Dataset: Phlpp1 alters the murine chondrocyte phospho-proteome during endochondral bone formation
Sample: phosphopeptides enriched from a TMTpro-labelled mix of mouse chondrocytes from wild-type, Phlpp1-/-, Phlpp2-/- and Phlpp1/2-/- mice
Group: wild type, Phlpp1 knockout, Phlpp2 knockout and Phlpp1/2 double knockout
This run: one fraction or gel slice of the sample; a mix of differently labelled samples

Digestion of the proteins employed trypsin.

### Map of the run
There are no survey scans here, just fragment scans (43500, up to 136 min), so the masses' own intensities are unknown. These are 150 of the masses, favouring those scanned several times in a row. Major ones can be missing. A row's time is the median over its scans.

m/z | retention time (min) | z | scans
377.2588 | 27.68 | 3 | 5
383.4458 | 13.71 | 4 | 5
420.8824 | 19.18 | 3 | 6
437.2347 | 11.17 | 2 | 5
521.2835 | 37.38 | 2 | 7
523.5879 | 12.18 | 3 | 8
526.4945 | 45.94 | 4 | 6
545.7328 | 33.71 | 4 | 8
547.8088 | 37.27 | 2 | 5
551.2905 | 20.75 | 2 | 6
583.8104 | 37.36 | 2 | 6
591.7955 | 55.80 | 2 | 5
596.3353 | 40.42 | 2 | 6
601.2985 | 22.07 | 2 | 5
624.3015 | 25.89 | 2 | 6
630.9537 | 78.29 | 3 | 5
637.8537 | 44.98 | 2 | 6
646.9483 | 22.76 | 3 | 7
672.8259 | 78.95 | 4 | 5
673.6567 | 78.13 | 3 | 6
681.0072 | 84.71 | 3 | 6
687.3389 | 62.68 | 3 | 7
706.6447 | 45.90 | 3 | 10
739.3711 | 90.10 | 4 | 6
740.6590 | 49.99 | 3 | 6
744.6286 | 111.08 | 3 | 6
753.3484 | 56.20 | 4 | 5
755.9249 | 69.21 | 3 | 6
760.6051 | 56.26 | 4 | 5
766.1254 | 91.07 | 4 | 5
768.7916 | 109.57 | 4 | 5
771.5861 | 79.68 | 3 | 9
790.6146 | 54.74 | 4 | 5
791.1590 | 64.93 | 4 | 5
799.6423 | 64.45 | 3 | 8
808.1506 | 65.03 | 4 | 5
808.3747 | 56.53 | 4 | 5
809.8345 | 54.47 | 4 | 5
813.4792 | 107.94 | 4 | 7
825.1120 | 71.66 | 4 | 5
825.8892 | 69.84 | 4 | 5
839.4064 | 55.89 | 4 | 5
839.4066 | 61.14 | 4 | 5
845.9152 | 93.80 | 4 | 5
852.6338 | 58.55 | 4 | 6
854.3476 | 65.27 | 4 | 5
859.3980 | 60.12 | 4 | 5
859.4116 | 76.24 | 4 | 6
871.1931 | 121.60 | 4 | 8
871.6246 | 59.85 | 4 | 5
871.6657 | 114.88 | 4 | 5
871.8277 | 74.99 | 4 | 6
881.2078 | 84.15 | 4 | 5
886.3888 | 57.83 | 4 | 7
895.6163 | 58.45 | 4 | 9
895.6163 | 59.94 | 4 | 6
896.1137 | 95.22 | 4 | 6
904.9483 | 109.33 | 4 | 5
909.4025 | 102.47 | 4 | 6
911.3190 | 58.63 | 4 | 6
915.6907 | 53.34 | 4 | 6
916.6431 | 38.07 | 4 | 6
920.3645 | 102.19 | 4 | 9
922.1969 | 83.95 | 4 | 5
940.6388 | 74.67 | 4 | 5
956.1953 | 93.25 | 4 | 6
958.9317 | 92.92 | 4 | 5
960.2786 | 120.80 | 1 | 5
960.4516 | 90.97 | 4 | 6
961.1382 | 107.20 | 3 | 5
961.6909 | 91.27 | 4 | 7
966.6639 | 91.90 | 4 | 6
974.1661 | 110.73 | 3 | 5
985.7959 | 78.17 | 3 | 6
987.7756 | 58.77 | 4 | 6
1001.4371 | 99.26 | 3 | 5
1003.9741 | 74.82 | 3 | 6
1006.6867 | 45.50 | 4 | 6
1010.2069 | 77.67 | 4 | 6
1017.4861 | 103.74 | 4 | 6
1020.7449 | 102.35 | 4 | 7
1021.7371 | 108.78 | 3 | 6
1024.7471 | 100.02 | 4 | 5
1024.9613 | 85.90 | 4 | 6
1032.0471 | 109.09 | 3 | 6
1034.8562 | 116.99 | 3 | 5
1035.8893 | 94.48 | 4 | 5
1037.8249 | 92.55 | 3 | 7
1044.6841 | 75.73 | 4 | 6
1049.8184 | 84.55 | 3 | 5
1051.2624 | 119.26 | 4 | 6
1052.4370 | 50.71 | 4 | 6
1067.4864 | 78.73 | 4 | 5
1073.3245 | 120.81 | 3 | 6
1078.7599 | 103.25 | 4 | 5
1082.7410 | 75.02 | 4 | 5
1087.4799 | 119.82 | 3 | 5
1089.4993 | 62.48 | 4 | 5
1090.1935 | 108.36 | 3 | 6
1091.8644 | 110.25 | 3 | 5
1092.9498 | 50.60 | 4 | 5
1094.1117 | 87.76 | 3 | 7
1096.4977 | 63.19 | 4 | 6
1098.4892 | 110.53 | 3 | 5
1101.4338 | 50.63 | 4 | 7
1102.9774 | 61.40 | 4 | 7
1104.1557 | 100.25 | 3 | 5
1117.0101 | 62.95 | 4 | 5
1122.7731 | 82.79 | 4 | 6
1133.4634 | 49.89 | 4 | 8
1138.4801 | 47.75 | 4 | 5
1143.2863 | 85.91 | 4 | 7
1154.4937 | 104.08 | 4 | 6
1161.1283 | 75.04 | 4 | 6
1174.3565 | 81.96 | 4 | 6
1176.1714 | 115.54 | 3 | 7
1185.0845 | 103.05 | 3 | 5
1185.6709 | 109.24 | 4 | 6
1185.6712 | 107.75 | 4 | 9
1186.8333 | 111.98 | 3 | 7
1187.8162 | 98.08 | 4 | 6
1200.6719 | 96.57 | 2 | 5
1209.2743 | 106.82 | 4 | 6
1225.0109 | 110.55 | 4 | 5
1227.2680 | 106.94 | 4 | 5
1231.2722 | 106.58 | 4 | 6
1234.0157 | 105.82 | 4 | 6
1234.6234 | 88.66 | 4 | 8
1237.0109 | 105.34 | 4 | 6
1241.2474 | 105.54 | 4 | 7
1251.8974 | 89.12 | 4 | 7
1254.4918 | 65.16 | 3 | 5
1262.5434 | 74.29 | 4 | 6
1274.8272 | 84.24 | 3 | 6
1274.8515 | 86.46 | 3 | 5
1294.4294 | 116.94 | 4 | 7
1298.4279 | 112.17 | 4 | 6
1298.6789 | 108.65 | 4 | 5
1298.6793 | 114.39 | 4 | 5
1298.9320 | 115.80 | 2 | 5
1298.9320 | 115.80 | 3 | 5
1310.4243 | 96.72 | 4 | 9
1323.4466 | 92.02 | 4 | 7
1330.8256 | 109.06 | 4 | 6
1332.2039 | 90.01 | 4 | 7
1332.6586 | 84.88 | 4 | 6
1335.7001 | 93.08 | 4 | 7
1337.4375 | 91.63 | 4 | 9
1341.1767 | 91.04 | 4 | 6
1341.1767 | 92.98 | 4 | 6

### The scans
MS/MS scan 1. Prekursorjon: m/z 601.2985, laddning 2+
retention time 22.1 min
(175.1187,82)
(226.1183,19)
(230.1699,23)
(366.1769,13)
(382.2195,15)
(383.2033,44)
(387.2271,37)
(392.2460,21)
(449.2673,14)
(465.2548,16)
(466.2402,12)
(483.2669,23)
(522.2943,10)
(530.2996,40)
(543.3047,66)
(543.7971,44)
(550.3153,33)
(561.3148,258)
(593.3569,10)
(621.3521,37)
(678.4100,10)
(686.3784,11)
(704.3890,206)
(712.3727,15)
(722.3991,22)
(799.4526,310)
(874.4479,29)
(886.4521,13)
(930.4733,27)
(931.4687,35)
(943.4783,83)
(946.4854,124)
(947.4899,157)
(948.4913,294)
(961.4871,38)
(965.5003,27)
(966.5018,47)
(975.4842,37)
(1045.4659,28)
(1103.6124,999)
Annotation: 704.39 b5-H3PO4, 175.12 y1, 383.20 y3-NH3, 621.35 b4, 550.32 b3, 483.27 y4-H3PO4, 392.25 b1, 382.22 y3-H2O, 712.37 y7-H3PO4, 449.27 b2, 593.36 a4
Likeliest peptide: (tmtpro)-SGTAT(ph)PQR
Assignment confidence: probable, 90%

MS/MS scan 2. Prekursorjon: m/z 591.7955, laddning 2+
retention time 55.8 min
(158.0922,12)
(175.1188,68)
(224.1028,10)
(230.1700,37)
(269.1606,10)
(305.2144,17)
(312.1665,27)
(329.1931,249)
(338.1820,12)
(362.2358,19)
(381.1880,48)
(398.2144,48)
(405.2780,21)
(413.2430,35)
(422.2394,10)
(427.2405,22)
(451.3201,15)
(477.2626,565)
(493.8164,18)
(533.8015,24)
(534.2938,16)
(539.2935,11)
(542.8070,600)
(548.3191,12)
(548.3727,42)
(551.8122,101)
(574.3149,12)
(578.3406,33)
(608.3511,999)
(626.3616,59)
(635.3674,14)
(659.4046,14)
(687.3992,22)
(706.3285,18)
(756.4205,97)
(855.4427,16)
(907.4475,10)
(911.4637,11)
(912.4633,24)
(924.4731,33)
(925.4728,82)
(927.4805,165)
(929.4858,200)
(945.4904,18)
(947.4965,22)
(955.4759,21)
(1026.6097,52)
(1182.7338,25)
Annotation: 608.35 y6-H3PO4, 542.81 parent-H3PO4(2+), 477.26 b2, 329.19 y3, 756.42 b5-H3PO4, 175.12 y1, 398.21 y4-H3PO4, 312.17 y3-NH3, 687.40 b4, 362.24 b1, 706.33 y6, 305.21 whole tag, 659.40 a4, 574.31 b3, 158.09 y1-NH3
Likeliest peptide: (tmtpro)-GDPLS(ph)PGR
Assignment confidence: confident, 99%

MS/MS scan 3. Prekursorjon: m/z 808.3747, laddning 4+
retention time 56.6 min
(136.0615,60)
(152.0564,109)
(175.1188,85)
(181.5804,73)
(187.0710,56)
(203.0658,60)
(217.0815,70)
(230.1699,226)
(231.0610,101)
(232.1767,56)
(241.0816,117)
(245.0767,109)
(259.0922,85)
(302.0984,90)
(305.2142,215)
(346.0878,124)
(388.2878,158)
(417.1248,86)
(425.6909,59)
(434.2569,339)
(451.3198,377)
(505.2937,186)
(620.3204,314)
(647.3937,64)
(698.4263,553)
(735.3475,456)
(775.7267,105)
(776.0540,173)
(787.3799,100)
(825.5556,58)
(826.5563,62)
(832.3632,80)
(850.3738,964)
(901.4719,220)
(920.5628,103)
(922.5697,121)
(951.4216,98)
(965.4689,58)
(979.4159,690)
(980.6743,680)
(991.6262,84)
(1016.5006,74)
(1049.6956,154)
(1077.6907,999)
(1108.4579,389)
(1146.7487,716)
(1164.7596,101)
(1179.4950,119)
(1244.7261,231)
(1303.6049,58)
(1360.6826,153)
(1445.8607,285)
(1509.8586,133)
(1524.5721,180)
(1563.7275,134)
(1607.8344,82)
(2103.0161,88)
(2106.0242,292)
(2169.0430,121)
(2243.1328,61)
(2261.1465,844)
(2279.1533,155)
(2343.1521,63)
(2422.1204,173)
Annotation: 850.37 b5, 1146.75 y5-H3PO4, 979.42 b6, 980.67 y3, 735.35 b4, 1108.46 b7, 451.32 y1, 434.26 b1, 620.32 b3, 1244.73 y5, 305.21 whole tag, 505.29 b2, 1524.57 b11, 1049.70 y4-H3PO4, 1509.86 y8-H3PO4, 346.09 int. DDD, 1179.50 b8, 241.08 int. EE-H2O, 245.08 int. DE, 231.06 int. DD, 951.42 a6, 302.10 int. ADD, 417.12 int. ADDD, 259.09 int. EE, 1607.83 y8, 832.36 b5-H2O, 217.08 int. SE, 647.39 y6-H3PO4(2+), 203.07 int. DD-CO, 187.07 int. AD
Likeliest peptide: (tmtpro)-EADDDEEADDDVSEM(ox)PS(ph)PK(tmtpro)K(tmtpro)
Assignment confidence: confident, 99%

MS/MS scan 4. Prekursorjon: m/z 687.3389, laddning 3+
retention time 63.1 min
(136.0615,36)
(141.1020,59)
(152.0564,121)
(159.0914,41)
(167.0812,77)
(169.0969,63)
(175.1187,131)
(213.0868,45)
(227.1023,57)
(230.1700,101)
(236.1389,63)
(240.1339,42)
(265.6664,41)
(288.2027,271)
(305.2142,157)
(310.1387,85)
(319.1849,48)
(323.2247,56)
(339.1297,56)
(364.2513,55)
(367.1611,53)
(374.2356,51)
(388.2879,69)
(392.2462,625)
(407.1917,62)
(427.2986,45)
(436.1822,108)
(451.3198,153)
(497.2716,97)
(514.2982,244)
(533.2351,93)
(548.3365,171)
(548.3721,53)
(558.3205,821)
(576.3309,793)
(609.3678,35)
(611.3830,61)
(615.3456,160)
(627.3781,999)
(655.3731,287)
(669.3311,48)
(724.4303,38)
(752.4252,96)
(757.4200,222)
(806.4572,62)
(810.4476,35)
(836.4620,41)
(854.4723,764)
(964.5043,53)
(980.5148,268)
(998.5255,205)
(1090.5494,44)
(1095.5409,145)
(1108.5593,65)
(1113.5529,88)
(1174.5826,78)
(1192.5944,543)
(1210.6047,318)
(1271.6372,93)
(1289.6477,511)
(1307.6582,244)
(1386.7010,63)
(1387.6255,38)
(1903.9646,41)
Annotation: 558.32 b3-H3PO4, 854.47 y8, 392.25 b1, 1192.59 y12-H2O, 1289.65 y13-H2O, 1210.60 y12, 655.37 b4-H3PO4, 288.20 y2, 980.51 y10-H2O, 514.30 y4, 1307.66 y13, 757.42 y7, 998.53 y10, 615.35 y5, 305.21 whole tag, 1095.54 y11-H2O, 175.12 y1, 497.27 y4-NH3, 752.43 b5-H3PO4, 1113.55 y11, 310.14 int. PPD, 1108.56 b9-H3PO4, 169.10 int. PA, 1386.70 y14-H2O, 407.19 int. PPPD, 141.10 int. PA-CO, 227.10 int. PE, 364.25 a1, 367.16 int. PPDG, 964.50 b7-H3PO4, 213.09 int. PD, 240.13 int. PAA, 836.46 y8-H2O
Likeliest peptide: (tmtpro)-SPS(ph)PPPDGSPAATPEIR
Assignment confidence: probable, 90%
Other candidates: (tmtpro)-SPSPPPDGS(ph)PAATPEIR (unlikely, 10%)

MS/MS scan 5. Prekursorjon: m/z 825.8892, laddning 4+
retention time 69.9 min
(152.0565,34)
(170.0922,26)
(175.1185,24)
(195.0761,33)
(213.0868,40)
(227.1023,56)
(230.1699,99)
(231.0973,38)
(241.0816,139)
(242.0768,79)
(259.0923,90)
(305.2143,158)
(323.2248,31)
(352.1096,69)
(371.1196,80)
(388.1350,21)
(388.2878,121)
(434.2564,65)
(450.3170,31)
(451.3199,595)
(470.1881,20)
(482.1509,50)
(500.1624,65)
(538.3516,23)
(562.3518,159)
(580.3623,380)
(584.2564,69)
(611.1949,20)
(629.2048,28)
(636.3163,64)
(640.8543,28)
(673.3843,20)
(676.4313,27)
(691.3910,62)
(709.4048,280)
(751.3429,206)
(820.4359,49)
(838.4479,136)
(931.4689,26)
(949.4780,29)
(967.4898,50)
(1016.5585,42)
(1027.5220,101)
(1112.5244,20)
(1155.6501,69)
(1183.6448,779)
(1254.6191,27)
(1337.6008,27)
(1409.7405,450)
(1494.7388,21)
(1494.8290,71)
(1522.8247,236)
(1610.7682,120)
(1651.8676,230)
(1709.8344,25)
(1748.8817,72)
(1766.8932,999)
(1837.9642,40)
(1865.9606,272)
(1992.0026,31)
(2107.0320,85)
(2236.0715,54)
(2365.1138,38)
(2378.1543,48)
Annotation: 1766.89 b10, 1183.64 b5, 451.32 y1, 1409.74 b7, 580.36 y2, 709.40 y3, 1865.96 b11, 1522.82 b8, 1651.87 b9, 751.34 b4, 562.35 y2-H2O, 305.21 whole tag, 241.08 int. EE-H2O, 838.45 y4, 259.09 int. EE, 2107.03 b14-H3PO4, 1748.88 b10-H2O, 1494.83 a8, 1155.65 a5, 584.26 int. PEIED, 434.26 b1, 636.32 b3, 691.39 y3-H2O, 227.10 int. PE, 2236.07 b15-H3PO4, 967.49 y5, 820.44 y4-H2O, 1837.96 a11, 2365.11 b16-H3PO4, 231.10 int. EE-CO, 1992.00 b13-H3PO4, 949.48 y5-H2O, 640.85 b6(2+), 1337.60 y9-H3PO4, 388.14 int. EEE
Likeliest peptide: (tmtpro)-ESDDK(tmtpro)PEIEDVGS(ph)DEEEEEK(tmtpro)
Assignment confidence: confident, 99%

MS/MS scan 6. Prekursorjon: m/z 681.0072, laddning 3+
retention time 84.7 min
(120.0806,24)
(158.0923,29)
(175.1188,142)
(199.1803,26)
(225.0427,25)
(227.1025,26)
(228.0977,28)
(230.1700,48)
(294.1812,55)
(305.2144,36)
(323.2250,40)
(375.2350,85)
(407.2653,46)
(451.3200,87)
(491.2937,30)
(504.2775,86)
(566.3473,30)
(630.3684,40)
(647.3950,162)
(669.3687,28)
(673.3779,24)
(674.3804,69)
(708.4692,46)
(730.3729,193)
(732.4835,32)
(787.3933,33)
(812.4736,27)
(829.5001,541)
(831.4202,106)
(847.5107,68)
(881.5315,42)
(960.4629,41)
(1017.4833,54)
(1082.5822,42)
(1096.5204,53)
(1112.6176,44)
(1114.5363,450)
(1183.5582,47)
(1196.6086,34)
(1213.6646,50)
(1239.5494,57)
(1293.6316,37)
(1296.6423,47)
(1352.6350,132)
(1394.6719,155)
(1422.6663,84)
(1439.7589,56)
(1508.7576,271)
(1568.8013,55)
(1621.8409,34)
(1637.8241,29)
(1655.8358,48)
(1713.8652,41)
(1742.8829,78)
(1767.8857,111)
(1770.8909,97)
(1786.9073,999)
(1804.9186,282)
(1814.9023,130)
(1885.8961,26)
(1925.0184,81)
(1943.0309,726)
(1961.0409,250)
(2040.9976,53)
Annotation: 829.50 b4-H3PO4, 1114.54 y10, 730.37 y6, 647.40 b2, 175.12 y1, 831.42 y7, 504.28 y4, 375.24 y3, 1439.76 b10-H3PO4, 1568.80 b11-H3PO4, 1017.48 y9, 1096.52 y10-H2O, 2041.00 parent, 1213.66 b8-H3PO4, 1655.84 b12-H3PO4, 1296.64 y12-H3PO4, 1183.56 y11-H3PO4, 1112.62 b7-H3PO4, 960.46 y8, 630.37 b2-NH3, 1293.63 b8-H2O, 305.21 whole tag, 732.48 a3, 491.29 b1, 158.09 y1-NH3
Likeliest peptide: (tmtpro)-WRLS(ph)PGETPEESLR
Assignment confidence: confident, 99%

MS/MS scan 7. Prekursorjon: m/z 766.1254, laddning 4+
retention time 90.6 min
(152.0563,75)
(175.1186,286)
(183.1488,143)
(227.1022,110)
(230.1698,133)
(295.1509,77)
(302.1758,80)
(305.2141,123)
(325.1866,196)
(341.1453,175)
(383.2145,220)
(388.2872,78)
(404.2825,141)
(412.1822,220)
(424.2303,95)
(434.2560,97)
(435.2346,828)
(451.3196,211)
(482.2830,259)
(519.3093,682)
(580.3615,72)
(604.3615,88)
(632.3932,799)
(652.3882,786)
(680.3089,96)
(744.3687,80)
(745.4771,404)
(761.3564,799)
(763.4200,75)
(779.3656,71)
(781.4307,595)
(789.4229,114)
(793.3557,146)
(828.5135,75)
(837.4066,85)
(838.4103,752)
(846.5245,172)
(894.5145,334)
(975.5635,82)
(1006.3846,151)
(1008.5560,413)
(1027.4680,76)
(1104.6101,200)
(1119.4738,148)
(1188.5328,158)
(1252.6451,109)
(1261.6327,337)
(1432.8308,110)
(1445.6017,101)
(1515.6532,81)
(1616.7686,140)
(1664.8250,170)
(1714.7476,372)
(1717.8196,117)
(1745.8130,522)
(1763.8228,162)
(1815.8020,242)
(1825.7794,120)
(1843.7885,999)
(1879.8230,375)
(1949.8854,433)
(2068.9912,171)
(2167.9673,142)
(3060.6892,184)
Annotation: 1843.79 b13, 652.39 y6, 838.41 b5, 781.43 y7, 1745.81 b13-H3PO4, 1008.56 y9, 1714.75 b12, 1261.63 b9-H3PO4, 894.51 y8, 175.12 y1, 482.28 y4, 1815.80 a13, 383.21 y3, 1104.61 y10-NH3, 325.19 int. PLN, 793.36 b11(2+), 2167.97 b16, 1616.77 b12-H3PO4, 305.21 whole tag, 1825.78 b13-H2O, 227.10 int. PE, 434.26 b1, 680.31 b9(2+), 744.37 b11-H3PO4(2+), 295.15 y2-NH3, 1027.47 b15(2+), 763.42 y7-H2O
Likeliest peptide: (tmtpro)-ETTSDPSRT(ph)PEEEPLNLEGLVAHR
Assignment confidence: possible, 50%
Other candidates: (tmtpro)-ETTSDPS(ph)RTPEEEPLNLEGLVAHR (unlikely, 30%); (tmtpro)-ET(ph)TSDPSRTPEEEPLNLEGLVAHR (unlikely, 10%)

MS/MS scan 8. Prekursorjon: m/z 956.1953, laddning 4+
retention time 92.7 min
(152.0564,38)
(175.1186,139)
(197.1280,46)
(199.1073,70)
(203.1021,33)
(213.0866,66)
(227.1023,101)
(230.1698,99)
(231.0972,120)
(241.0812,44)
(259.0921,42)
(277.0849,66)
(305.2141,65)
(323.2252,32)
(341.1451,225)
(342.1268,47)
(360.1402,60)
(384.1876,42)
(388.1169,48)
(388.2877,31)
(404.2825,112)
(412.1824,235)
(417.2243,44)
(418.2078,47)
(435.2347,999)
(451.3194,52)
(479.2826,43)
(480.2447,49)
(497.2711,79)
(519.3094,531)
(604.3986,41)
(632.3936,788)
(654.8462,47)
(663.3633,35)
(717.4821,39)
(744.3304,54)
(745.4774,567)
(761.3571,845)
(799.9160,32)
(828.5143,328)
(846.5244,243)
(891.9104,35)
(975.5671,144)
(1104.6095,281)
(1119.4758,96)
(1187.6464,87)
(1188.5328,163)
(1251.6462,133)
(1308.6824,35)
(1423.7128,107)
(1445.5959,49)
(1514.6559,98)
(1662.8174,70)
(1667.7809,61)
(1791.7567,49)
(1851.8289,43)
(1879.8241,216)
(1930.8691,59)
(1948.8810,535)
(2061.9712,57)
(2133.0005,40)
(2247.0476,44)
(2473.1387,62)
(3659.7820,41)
Annotation: 435.23 y3, 761.36 y6, 632.39 b3, 745.48 b4, 1948.88 y14-H3PO4, 519.31 b2, 828.51 b5-H2O, 1104.61 b7, 846.52 b5, 412.18 int. PENA, 341.15 int. PEN, 975.57 b6, 175.12 y1, 1251.65 b8, 231.10 int. TE, 404.28 b1, 1423.71 y9, 227.10 int. PE, 1187.65 b8-CH4SO, 199.11 int. PE-CO, 1662.82 b12, 213.09 int. DP, 277.08 int. EM(ox), 305.21 whole tag, 2473.14 y19-H3PO4, 1667.78 y11, 360.14 int. TEE, 2061.97 y15-H3PO4, 744.33 y16(3+), 342.13 int. TEE-H2O, 654.85 y8(2+), 418.21 y3-NH3, 241.08 int. EE-H2O, 417.22 y3-H2O, 2247.05 y17-H3PO4, 1851.83 y13-H3PO4, 259.09 int. EE, 604.40 a3, 2133.00 y16-H3PO4, 717.48 a4, 663.36 int. DDK(tmtpro), 1308.68 y8, 891.91 y12(2+), 203.10 int. TE-CO
Likeliest peptide: (tmtpro)-VDIITEEM(ox)PENALPS(ph)DEDDK(tmtpro)DPNDPYR
Assignment confidence: confident, 99%

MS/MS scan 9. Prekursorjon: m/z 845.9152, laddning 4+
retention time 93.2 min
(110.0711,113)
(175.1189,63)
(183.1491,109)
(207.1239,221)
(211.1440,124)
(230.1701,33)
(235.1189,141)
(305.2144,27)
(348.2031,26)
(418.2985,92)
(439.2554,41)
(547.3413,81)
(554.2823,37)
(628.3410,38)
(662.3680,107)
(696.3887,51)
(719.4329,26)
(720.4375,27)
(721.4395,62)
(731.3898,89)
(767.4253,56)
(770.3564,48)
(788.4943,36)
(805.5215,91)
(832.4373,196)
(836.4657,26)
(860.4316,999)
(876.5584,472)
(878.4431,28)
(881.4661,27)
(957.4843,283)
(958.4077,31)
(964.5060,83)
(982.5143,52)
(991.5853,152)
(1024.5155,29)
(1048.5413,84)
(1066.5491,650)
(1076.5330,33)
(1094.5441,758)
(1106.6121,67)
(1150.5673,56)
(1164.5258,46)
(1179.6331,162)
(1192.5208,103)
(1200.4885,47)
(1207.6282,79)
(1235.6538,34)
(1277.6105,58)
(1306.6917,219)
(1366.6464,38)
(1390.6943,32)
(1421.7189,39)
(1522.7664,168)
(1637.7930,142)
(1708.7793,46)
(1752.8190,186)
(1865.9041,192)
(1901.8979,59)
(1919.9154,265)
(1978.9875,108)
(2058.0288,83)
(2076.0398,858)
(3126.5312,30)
Annotation: 860.43 b5-H3PO4, 2076.04 y16, 1094.54 b7-H3PO4, 876.56 y5, 957.48 b6-H3PO4, 207.12 int. PH-CO, 1306.69 y9, 1865.90 y14, 1752.82 y13, 1522.77 y11, 991.59 y6, 1637.79 y12, 235.12 int. PH, 211.14 int. IP, 110.07 imm(H), 183.15 int. IP-CO, 1978.99 y15, 662.37 b3, 1192.52 b7, 418.30 b1, 805.52 y4, 731.39 b4-H3PO4, 2058.03 y16-H2O, 547.34 b2, 1207.63 b8-H3PO4, 1106.61 y7, 175.12 y1, 1164.53 a7, 439.26 int. PLID, 1421.72 y10, 554.28 int. PLIDD, 788.49 y4-NH3, 1235.65 y8, 958.41 b5, 1024.52 b16-H3PO4(2+), 305.21 whole tag, 348.20 int. PHI
Likeliest peptide: (tmtpro)-IEDS(ph)EPHIPLIDDTDAEDDAPTK(tmtpro)R
Assignment confidence: confident, 99%

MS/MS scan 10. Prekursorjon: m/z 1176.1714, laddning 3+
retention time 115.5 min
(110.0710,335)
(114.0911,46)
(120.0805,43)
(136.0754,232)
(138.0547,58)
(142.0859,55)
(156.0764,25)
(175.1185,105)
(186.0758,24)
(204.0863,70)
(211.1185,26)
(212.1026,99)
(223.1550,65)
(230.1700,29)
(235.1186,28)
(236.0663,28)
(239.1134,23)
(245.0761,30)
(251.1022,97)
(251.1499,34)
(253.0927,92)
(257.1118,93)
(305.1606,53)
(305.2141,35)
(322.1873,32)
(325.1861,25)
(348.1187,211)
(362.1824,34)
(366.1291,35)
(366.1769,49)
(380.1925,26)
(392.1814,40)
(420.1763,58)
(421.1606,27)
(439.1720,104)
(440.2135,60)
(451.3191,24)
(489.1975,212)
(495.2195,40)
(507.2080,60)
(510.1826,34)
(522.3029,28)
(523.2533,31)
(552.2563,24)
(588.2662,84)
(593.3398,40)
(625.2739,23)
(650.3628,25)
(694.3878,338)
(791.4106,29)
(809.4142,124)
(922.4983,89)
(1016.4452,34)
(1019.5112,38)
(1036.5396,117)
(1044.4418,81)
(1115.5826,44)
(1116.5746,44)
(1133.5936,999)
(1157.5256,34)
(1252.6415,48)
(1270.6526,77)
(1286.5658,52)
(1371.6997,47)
Annotation: 1133.59 y10, 694.39 y6, 110.07 imm(H), 136.08 imm(Y), 489.20 b4-H2O, 348.12 int. DYS-H2O, 809.41 y7, 1036.54 y9, 175.12 y1, 439.17 int. WDH, 212.10 int. PN, 251.10 int. YS, 257.11 b2, 253.09 int. DH, 922.50 y8, 588.27 b5-H2O, 1044.44 b8, 1270.65 y11, 223.16 int. HI-CO, 507.21 b4, 440.21 int. PNID, 420.18 b3, 142.09 b1, 305.16 y2-NH3, 1286.57 b10, 366.18 int. DHI, 1252.64 y11-H2O, 1371.70 y12, 114.09 a1, 1116.57 y10-NH3, 1115.58 y10-H2O, 120.08 imm(F), 593.34 y5, 495.22 int. DHIE, 392.18 a3, 1019.51 y9-NH3, 366.13 int. DYS, 251.15 int. HI, 1016.45 a8, 362.18 int. HIE-H2O, 1157.53 b9, 322.19 y2, 245.08 int. DE, 791.41 y7-H2O, 522.30 y4, 235.12 int. HP, 380.19 int. HIE, 211.12 int. TH-CO, 325.19 int. PNI, 552.26 int. WDHI, 239.11 int. TH
Likeliest peptide: (ac)-VDYSVWDHIEVS(ph)DDEDETHPNIDTASLFR
Assignment confidence: confident, 98%

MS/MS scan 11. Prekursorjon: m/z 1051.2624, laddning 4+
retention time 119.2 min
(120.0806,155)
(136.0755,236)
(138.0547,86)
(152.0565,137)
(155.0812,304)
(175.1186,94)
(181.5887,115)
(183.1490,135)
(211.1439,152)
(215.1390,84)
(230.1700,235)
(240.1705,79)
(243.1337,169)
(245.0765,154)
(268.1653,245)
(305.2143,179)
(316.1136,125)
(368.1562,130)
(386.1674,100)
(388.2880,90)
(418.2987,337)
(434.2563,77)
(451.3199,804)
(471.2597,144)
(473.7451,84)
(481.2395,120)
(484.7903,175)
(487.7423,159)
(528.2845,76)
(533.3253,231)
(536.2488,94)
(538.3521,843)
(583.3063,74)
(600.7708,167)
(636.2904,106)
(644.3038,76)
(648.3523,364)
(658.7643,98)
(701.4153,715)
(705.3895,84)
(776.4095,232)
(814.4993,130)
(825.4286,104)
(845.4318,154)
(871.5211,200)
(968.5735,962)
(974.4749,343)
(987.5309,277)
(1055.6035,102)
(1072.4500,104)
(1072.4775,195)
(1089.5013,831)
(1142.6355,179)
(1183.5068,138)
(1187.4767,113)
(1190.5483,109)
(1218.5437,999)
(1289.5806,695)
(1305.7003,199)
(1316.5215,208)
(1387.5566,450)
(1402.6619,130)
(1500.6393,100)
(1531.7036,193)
Annotation: 1218.54 b8-H3PO4, 968.57 y6, 538.35 y2, 1089.50 b7-H3PO4, 451.32 y1, 701.42 y3, 1289.58 b9-H3PO4, 1387.56 b9, 648.35 b3, 974.47 b6-H3PO4, 418.30 b1, 155.08 int. GP, 268.17 int. GPL, 136.08 imm(Y), 776.41 b4, 533.33 b2, 1316.52 b8, 871.52 y5, 1305.70 y9, 1531.70 b11-H3PO4, 1142.64 y8, 305.21 whole tag, 484.79 y6(2+), 243.13 int. LE, 245.08 int. ED, 845.43 b5-H3PO4, 211.14 int. PL, 471.26 int. PLIM(ox), 183.15 int. PL-CO, 1402.66 b10-H3PO4, 814.50 y4, 316.11 int. DEA, 1187.48 b7, 1072.45 b6, 1055.60 y7, 1500.64 b10, 386.17 int. PGSGS, 215.14 int. LE-CO
Likeliest peptide: (tmtpro)-LDDQS(ph)EDEALELEGPLIM(ox)PGSGSIYSSPGLYSK(tmtpro)
Assignment confidence: confident, 98%

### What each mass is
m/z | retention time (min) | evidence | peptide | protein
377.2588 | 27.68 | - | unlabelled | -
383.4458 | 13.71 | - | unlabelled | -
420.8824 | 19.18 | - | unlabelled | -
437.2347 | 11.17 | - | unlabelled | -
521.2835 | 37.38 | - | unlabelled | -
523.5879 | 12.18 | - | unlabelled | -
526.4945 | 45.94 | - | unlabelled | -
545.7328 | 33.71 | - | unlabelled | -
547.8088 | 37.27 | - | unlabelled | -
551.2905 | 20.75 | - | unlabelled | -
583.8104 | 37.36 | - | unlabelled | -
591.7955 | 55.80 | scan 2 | (tmtpro)-GDPLS(ph)PGR | Mdc1
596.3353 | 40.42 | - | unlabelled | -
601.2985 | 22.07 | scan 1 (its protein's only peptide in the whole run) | (tmtpro)-SGTAT(ph)PQR | Prkaa1 (rests on one peptide)
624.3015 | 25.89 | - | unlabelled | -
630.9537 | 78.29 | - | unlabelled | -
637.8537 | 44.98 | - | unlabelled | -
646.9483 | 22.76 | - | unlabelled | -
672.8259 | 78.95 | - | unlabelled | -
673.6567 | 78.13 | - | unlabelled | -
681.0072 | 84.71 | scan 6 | (tmtpro)-WRLS(ph)PGETPEESLR | Ppp1r18
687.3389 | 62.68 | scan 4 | (tmtpro)-SPS(ph)PPPDGSPAATPEIR (site uncertain) | Bin1
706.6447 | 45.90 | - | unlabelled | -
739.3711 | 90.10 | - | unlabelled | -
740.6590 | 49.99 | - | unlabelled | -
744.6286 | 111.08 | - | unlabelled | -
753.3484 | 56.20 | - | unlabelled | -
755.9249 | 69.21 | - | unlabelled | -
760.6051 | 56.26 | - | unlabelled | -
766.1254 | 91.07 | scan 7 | (tmtpro)-ETTSDPSRT(ph)PEEEPLNLEGLVAHR (site uncertain) | Tns1
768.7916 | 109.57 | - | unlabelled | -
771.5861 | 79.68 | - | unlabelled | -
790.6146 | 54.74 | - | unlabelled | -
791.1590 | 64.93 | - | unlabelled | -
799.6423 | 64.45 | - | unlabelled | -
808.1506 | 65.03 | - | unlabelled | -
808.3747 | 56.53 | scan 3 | (tmtpro)-EADDDEEADDDVSEM(ox)PS(ph)PK(tmtpro)K(tmtpro) | Dnmt1
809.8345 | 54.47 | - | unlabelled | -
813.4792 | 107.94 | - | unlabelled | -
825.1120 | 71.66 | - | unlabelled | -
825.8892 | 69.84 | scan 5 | (tmtpro)-ESDDK(tmtpro)PEIEDVGS(ph)DEEEEEK(tmtpro) | Hsp90aa1
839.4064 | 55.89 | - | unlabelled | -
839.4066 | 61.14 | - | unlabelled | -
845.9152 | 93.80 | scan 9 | (tmtpro)-IEDS(ph)EPHIPLIDDTDAEDDAPTK(tmtpro)R | Atp2b1
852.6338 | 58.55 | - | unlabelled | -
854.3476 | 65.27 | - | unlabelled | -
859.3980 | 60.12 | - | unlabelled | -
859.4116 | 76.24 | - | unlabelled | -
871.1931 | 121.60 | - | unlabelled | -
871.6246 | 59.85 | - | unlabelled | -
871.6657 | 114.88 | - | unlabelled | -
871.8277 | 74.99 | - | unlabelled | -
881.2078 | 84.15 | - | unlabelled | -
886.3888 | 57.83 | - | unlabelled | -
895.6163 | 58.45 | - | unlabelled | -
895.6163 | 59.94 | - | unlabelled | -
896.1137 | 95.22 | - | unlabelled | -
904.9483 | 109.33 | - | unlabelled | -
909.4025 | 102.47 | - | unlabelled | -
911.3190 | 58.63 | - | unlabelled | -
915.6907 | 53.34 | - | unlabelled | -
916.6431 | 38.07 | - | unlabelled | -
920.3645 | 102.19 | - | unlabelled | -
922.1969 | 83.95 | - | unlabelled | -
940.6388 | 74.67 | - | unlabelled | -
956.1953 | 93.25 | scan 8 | (tmtpro)-VDIITEEM(ox)PENALPS(ph)DEDDK(tmtpro)DPNDPYR | Ap3d1
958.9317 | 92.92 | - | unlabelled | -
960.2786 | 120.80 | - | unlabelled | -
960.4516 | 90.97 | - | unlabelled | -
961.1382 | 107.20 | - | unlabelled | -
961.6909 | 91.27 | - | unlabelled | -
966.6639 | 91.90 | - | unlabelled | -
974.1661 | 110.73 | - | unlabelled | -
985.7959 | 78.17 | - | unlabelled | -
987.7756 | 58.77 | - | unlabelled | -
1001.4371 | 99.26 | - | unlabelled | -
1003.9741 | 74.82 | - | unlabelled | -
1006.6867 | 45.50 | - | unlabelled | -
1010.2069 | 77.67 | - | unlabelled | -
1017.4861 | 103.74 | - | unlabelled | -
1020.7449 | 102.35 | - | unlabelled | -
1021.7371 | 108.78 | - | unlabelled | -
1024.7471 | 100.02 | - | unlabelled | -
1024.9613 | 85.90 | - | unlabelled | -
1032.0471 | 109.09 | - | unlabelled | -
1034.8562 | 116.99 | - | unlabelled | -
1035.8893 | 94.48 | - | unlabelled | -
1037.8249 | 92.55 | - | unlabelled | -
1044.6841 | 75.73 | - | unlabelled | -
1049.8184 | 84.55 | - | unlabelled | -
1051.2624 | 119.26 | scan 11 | (tmtpro)-LDDQS(ph)EDEALELEGPLIM(ox)PGSGSIYSSPGLYSK(tmtpro) | Fermt2
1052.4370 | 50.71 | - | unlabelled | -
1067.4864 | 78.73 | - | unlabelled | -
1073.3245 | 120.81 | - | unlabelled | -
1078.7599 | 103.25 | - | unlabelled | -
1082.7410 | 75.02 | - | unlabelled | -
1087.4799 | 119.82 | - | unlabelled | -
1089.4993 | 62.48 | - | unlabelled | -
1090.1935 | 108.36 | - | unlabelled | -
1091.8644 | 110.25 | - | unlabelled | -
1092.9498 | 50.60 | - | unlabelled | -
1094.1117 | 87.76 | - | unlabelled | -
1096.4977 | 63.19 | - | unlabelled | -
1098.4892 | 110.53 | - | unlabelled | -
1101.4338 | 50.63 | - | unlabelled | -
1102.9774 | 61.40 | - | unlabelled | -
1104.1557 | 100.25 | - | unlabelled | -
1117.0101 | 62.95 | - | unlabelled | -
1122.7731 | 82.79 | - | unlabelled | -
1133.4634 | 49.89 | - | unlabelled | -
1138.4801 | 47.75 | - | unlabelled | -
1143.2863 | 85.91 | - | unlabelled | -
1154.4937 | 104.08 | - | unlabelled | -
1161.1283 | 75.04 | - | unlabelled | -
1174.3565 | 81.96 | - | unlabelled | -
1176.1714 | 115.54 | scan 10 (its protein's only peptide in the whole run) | (ac)-VDYSVWDHIEVS(ph)DDEDETHPNIDTASLFR | Cdc37 (rests on one peptide)
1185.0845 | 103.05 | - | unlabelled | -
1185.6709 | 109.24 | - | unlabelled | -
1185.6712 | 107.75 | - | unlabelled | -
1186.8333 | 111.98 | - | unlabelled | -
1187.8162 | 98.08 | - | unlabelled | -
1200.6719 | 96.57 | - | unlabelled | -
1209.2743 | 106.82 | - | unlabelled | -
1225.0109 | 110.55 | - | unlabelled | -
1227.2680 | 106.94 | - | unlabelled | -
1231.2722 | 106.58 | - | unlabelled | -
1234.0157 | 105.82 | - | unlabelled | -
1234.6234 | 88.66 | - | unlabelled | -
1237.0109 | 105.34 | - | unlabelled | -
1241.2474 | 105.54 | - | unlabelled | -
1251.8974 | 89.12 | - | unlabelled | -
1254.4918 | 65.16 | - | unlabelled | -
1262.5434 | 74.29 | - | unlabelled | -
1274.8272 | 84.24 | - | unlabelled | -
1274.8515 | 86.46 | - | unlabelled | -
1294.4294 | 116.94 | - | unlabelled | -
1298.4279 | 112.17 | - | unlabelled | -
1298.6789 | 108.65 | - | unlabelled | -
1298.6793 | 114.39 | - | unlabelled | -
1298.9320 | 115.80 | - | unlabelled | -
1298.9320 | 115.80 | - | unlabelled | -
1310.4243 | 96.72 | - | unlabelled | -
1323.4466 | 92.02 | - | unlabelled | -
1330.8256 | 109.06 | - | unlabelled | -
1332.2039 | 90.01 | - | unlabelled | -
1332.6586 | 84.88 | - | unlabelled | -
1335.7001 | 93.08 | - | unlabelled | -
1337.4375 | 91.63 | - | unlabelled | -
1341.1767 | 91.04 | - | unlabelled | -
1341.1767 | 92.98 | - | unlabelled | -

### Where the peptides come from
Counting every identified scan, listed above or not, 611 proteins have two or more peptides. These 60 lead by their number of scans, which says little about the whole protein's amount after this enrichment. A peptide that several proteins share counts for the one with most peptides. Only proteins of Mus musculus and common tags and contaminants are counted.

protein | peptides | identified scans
Serine/arginine repetitive matrix protein 1 (Srrm1, Q52KI8) | 27 | 126
Serine/arginine repetitive matrix protein 2 (Srrm2, Q8BTI8) | 37 | 104
Thioredoxin-related transmembrane protein 1 (Tmx1, Q8VBT0) | 4 | 86
Prostaglandin E synthase 3 (Ptges3, Q9R0Q7) | 3 | 78
Prelamin-A/C (Lmna, P48678) | 8 | 74
AHNAK nucleoprotein (Ahnak, E9Q616) | 23 | 63
Proteasome subunit alpha type-3 (Psma3, O70435) | 3 | 56
Alpha-2-HS-glycoprotein (AHSG, P12763, Bos taurus), a common contaminant | 8 | 54
Ras GTPase-activating protein-binding protein 1 (G3bp1, P97855) | 3 | 45
Alpha-enolase (Eno1, P17182) | 11 | 38
182 kDa tankyrase-1-binding protein (Tnks1bp1, P58871) | 8 | 37
Thyroid hormone receptor-associated protein 3 (Thrap3, Q569Z6) | 11 | 36
Nucleolar and coiled-body phosphoprotein 1 (Nolc1, E9Q5C9) | 4 | 35
DNA topoisomerase 2-beta (Top2b, Q64511) | 7 | 34
Transcription factor SOX-5 (Sox5, P35710) | 6 | 34
La-related protein 1 (Larp1, Q6ZQ58) | 5 | 34
AP-3 complex subunit delta-1 (Ap3d1, O54774) | 4 | 34
Synaptopodin (Synpo, E9Q3E2) | 14 | 33
Nucleophosmin (Npm1, Q61937) | 7 | 33
Myosin-9 (Myh9, Q8VDD5) | 10 | 32
Cordon-bleu protein-like 1 (Cobll1, Q3UMF0) | 10 | 31
Eukaryotic translation initiation factor 2 subunit 2 (Eif2s2, Q99L45) | 3 | 31
Oxysterol-binding protein 1 (Osbp, Q3B7Z2) | 3 | 31
Large ribosomal subunit protein P2 (Rplp2, P99027) | 2 | 30
Heat shock protein HSP 90-beta (Hsp90ab1, P11499) | 10 | 29
Zinc finger Ran-binding domain-containing protein 2 (Zranb2, Q9R020) | 2 | 29
Bcl-2-associated transcription factor 1 (Bclaf1, Q8K019) | 8 | 28
DNA (cytosine-5)-methyltransferase 1 (Dnmt1, P13864) | 3 | 28
Leucine-rich repeat flightless-interacting protein 1 (Lrrfip1, Q3UZ39) | 3 | 28
Splicing factor 3B subunit 1 (Sf3b1, Q99NB9) | 3 | 27
Ataxin-2-like protein (Atxn2l, Q7TQH0) | 5 | 26
DNA replication licensing factor MCM3 (Mcm3, P25206) | 3 | 26
Y-box-binding protein 1 (Ybx1, P62960) | 3 | 26
Phosphoglycerate kinase 1 (Pgk1, P09411) | 6 | 25
Osteopontin (Spp1, P10923) | 4 | 25
Calnexin (Canx, P35564) | 3 | 25
Nestin (Nes, Q6P5H2) | 8 | 24
Actin, cytoplasmic 2 (Actg1, P63260) (or a close relative) | 6 | 24
Eukaryotic translation initiation factor 4 gamma 1 (Eif4g1, Q6NZJ6) | 5 | 24
Apoptotic chromatin condensation inducer in the nucleus (Acin1, Q9JIX8) | 7 | 23
Heat shock protein HSP 90-alpha (Hsp90aa1, P07901) | 5 | 23
Pleckstrin homology-like domain family B member 1 (Phldb1, Q6PDH0) | 9 | 22
Heat shock cognate 71 kDa protein (Hspa8, P63017) | 5 | 22
Regulation of nuclear pre-mRNA domain-containing protein 2 (Rprd2, Q6NXI6) | 3 | 22
Cation-independent mannose-6-phosphate receptor (Igf2r, Q07113) | 2 | 22
Nuclear ubiquitous casein and cyclin-dependent kinase substrate 1 (Nucks1, Q80XU3) | 9 | 21
Enhancer of mRNA-decapping protein 4 (Edc4, Q3UJB9) | 3 | 21
Keratin, type II cytoskeletal 1 (KRT1, P04264, Homo sapiens), a common contaminant | 11 | 20
Plectin (Plec, Q9QXS1) | 6 | 20
SH3 domain-binding protein 1 (Sh3bp1, P55194) | 5 | 20
Liprin-beta-1 (Ppfibp1, Q8C8U0) | 5 | 20
Histone H1.5 (H1-5, P43276) | 4 | 20
Eukaryotic translation initiation factor 3 subunit B (Eif3b, Q8JZQ9) | 3 | 20
Hornerin (HRNR, Q86YZ3, Homo sapiens), a common contaminant | 7 | 19
Protein disulfide-isomerase A6 (Pdia6, Q922R8) | 4 | 19
Fermitin family homolog 2 (Fermt2, Q8CIB5) | 3 | 19
Sister chromatid cohesion protein PDS5 homolog B (Pds5b, Q4VA53) | 3 | 19
Protein PRRC2A (Prrc2a, Q7TSC1) | 9 | 18
Centrosomal protein of 170 kDa (Cep170, Q6A065) | 6 | 18
Vimentin (Vim, P20152) | 6 | 18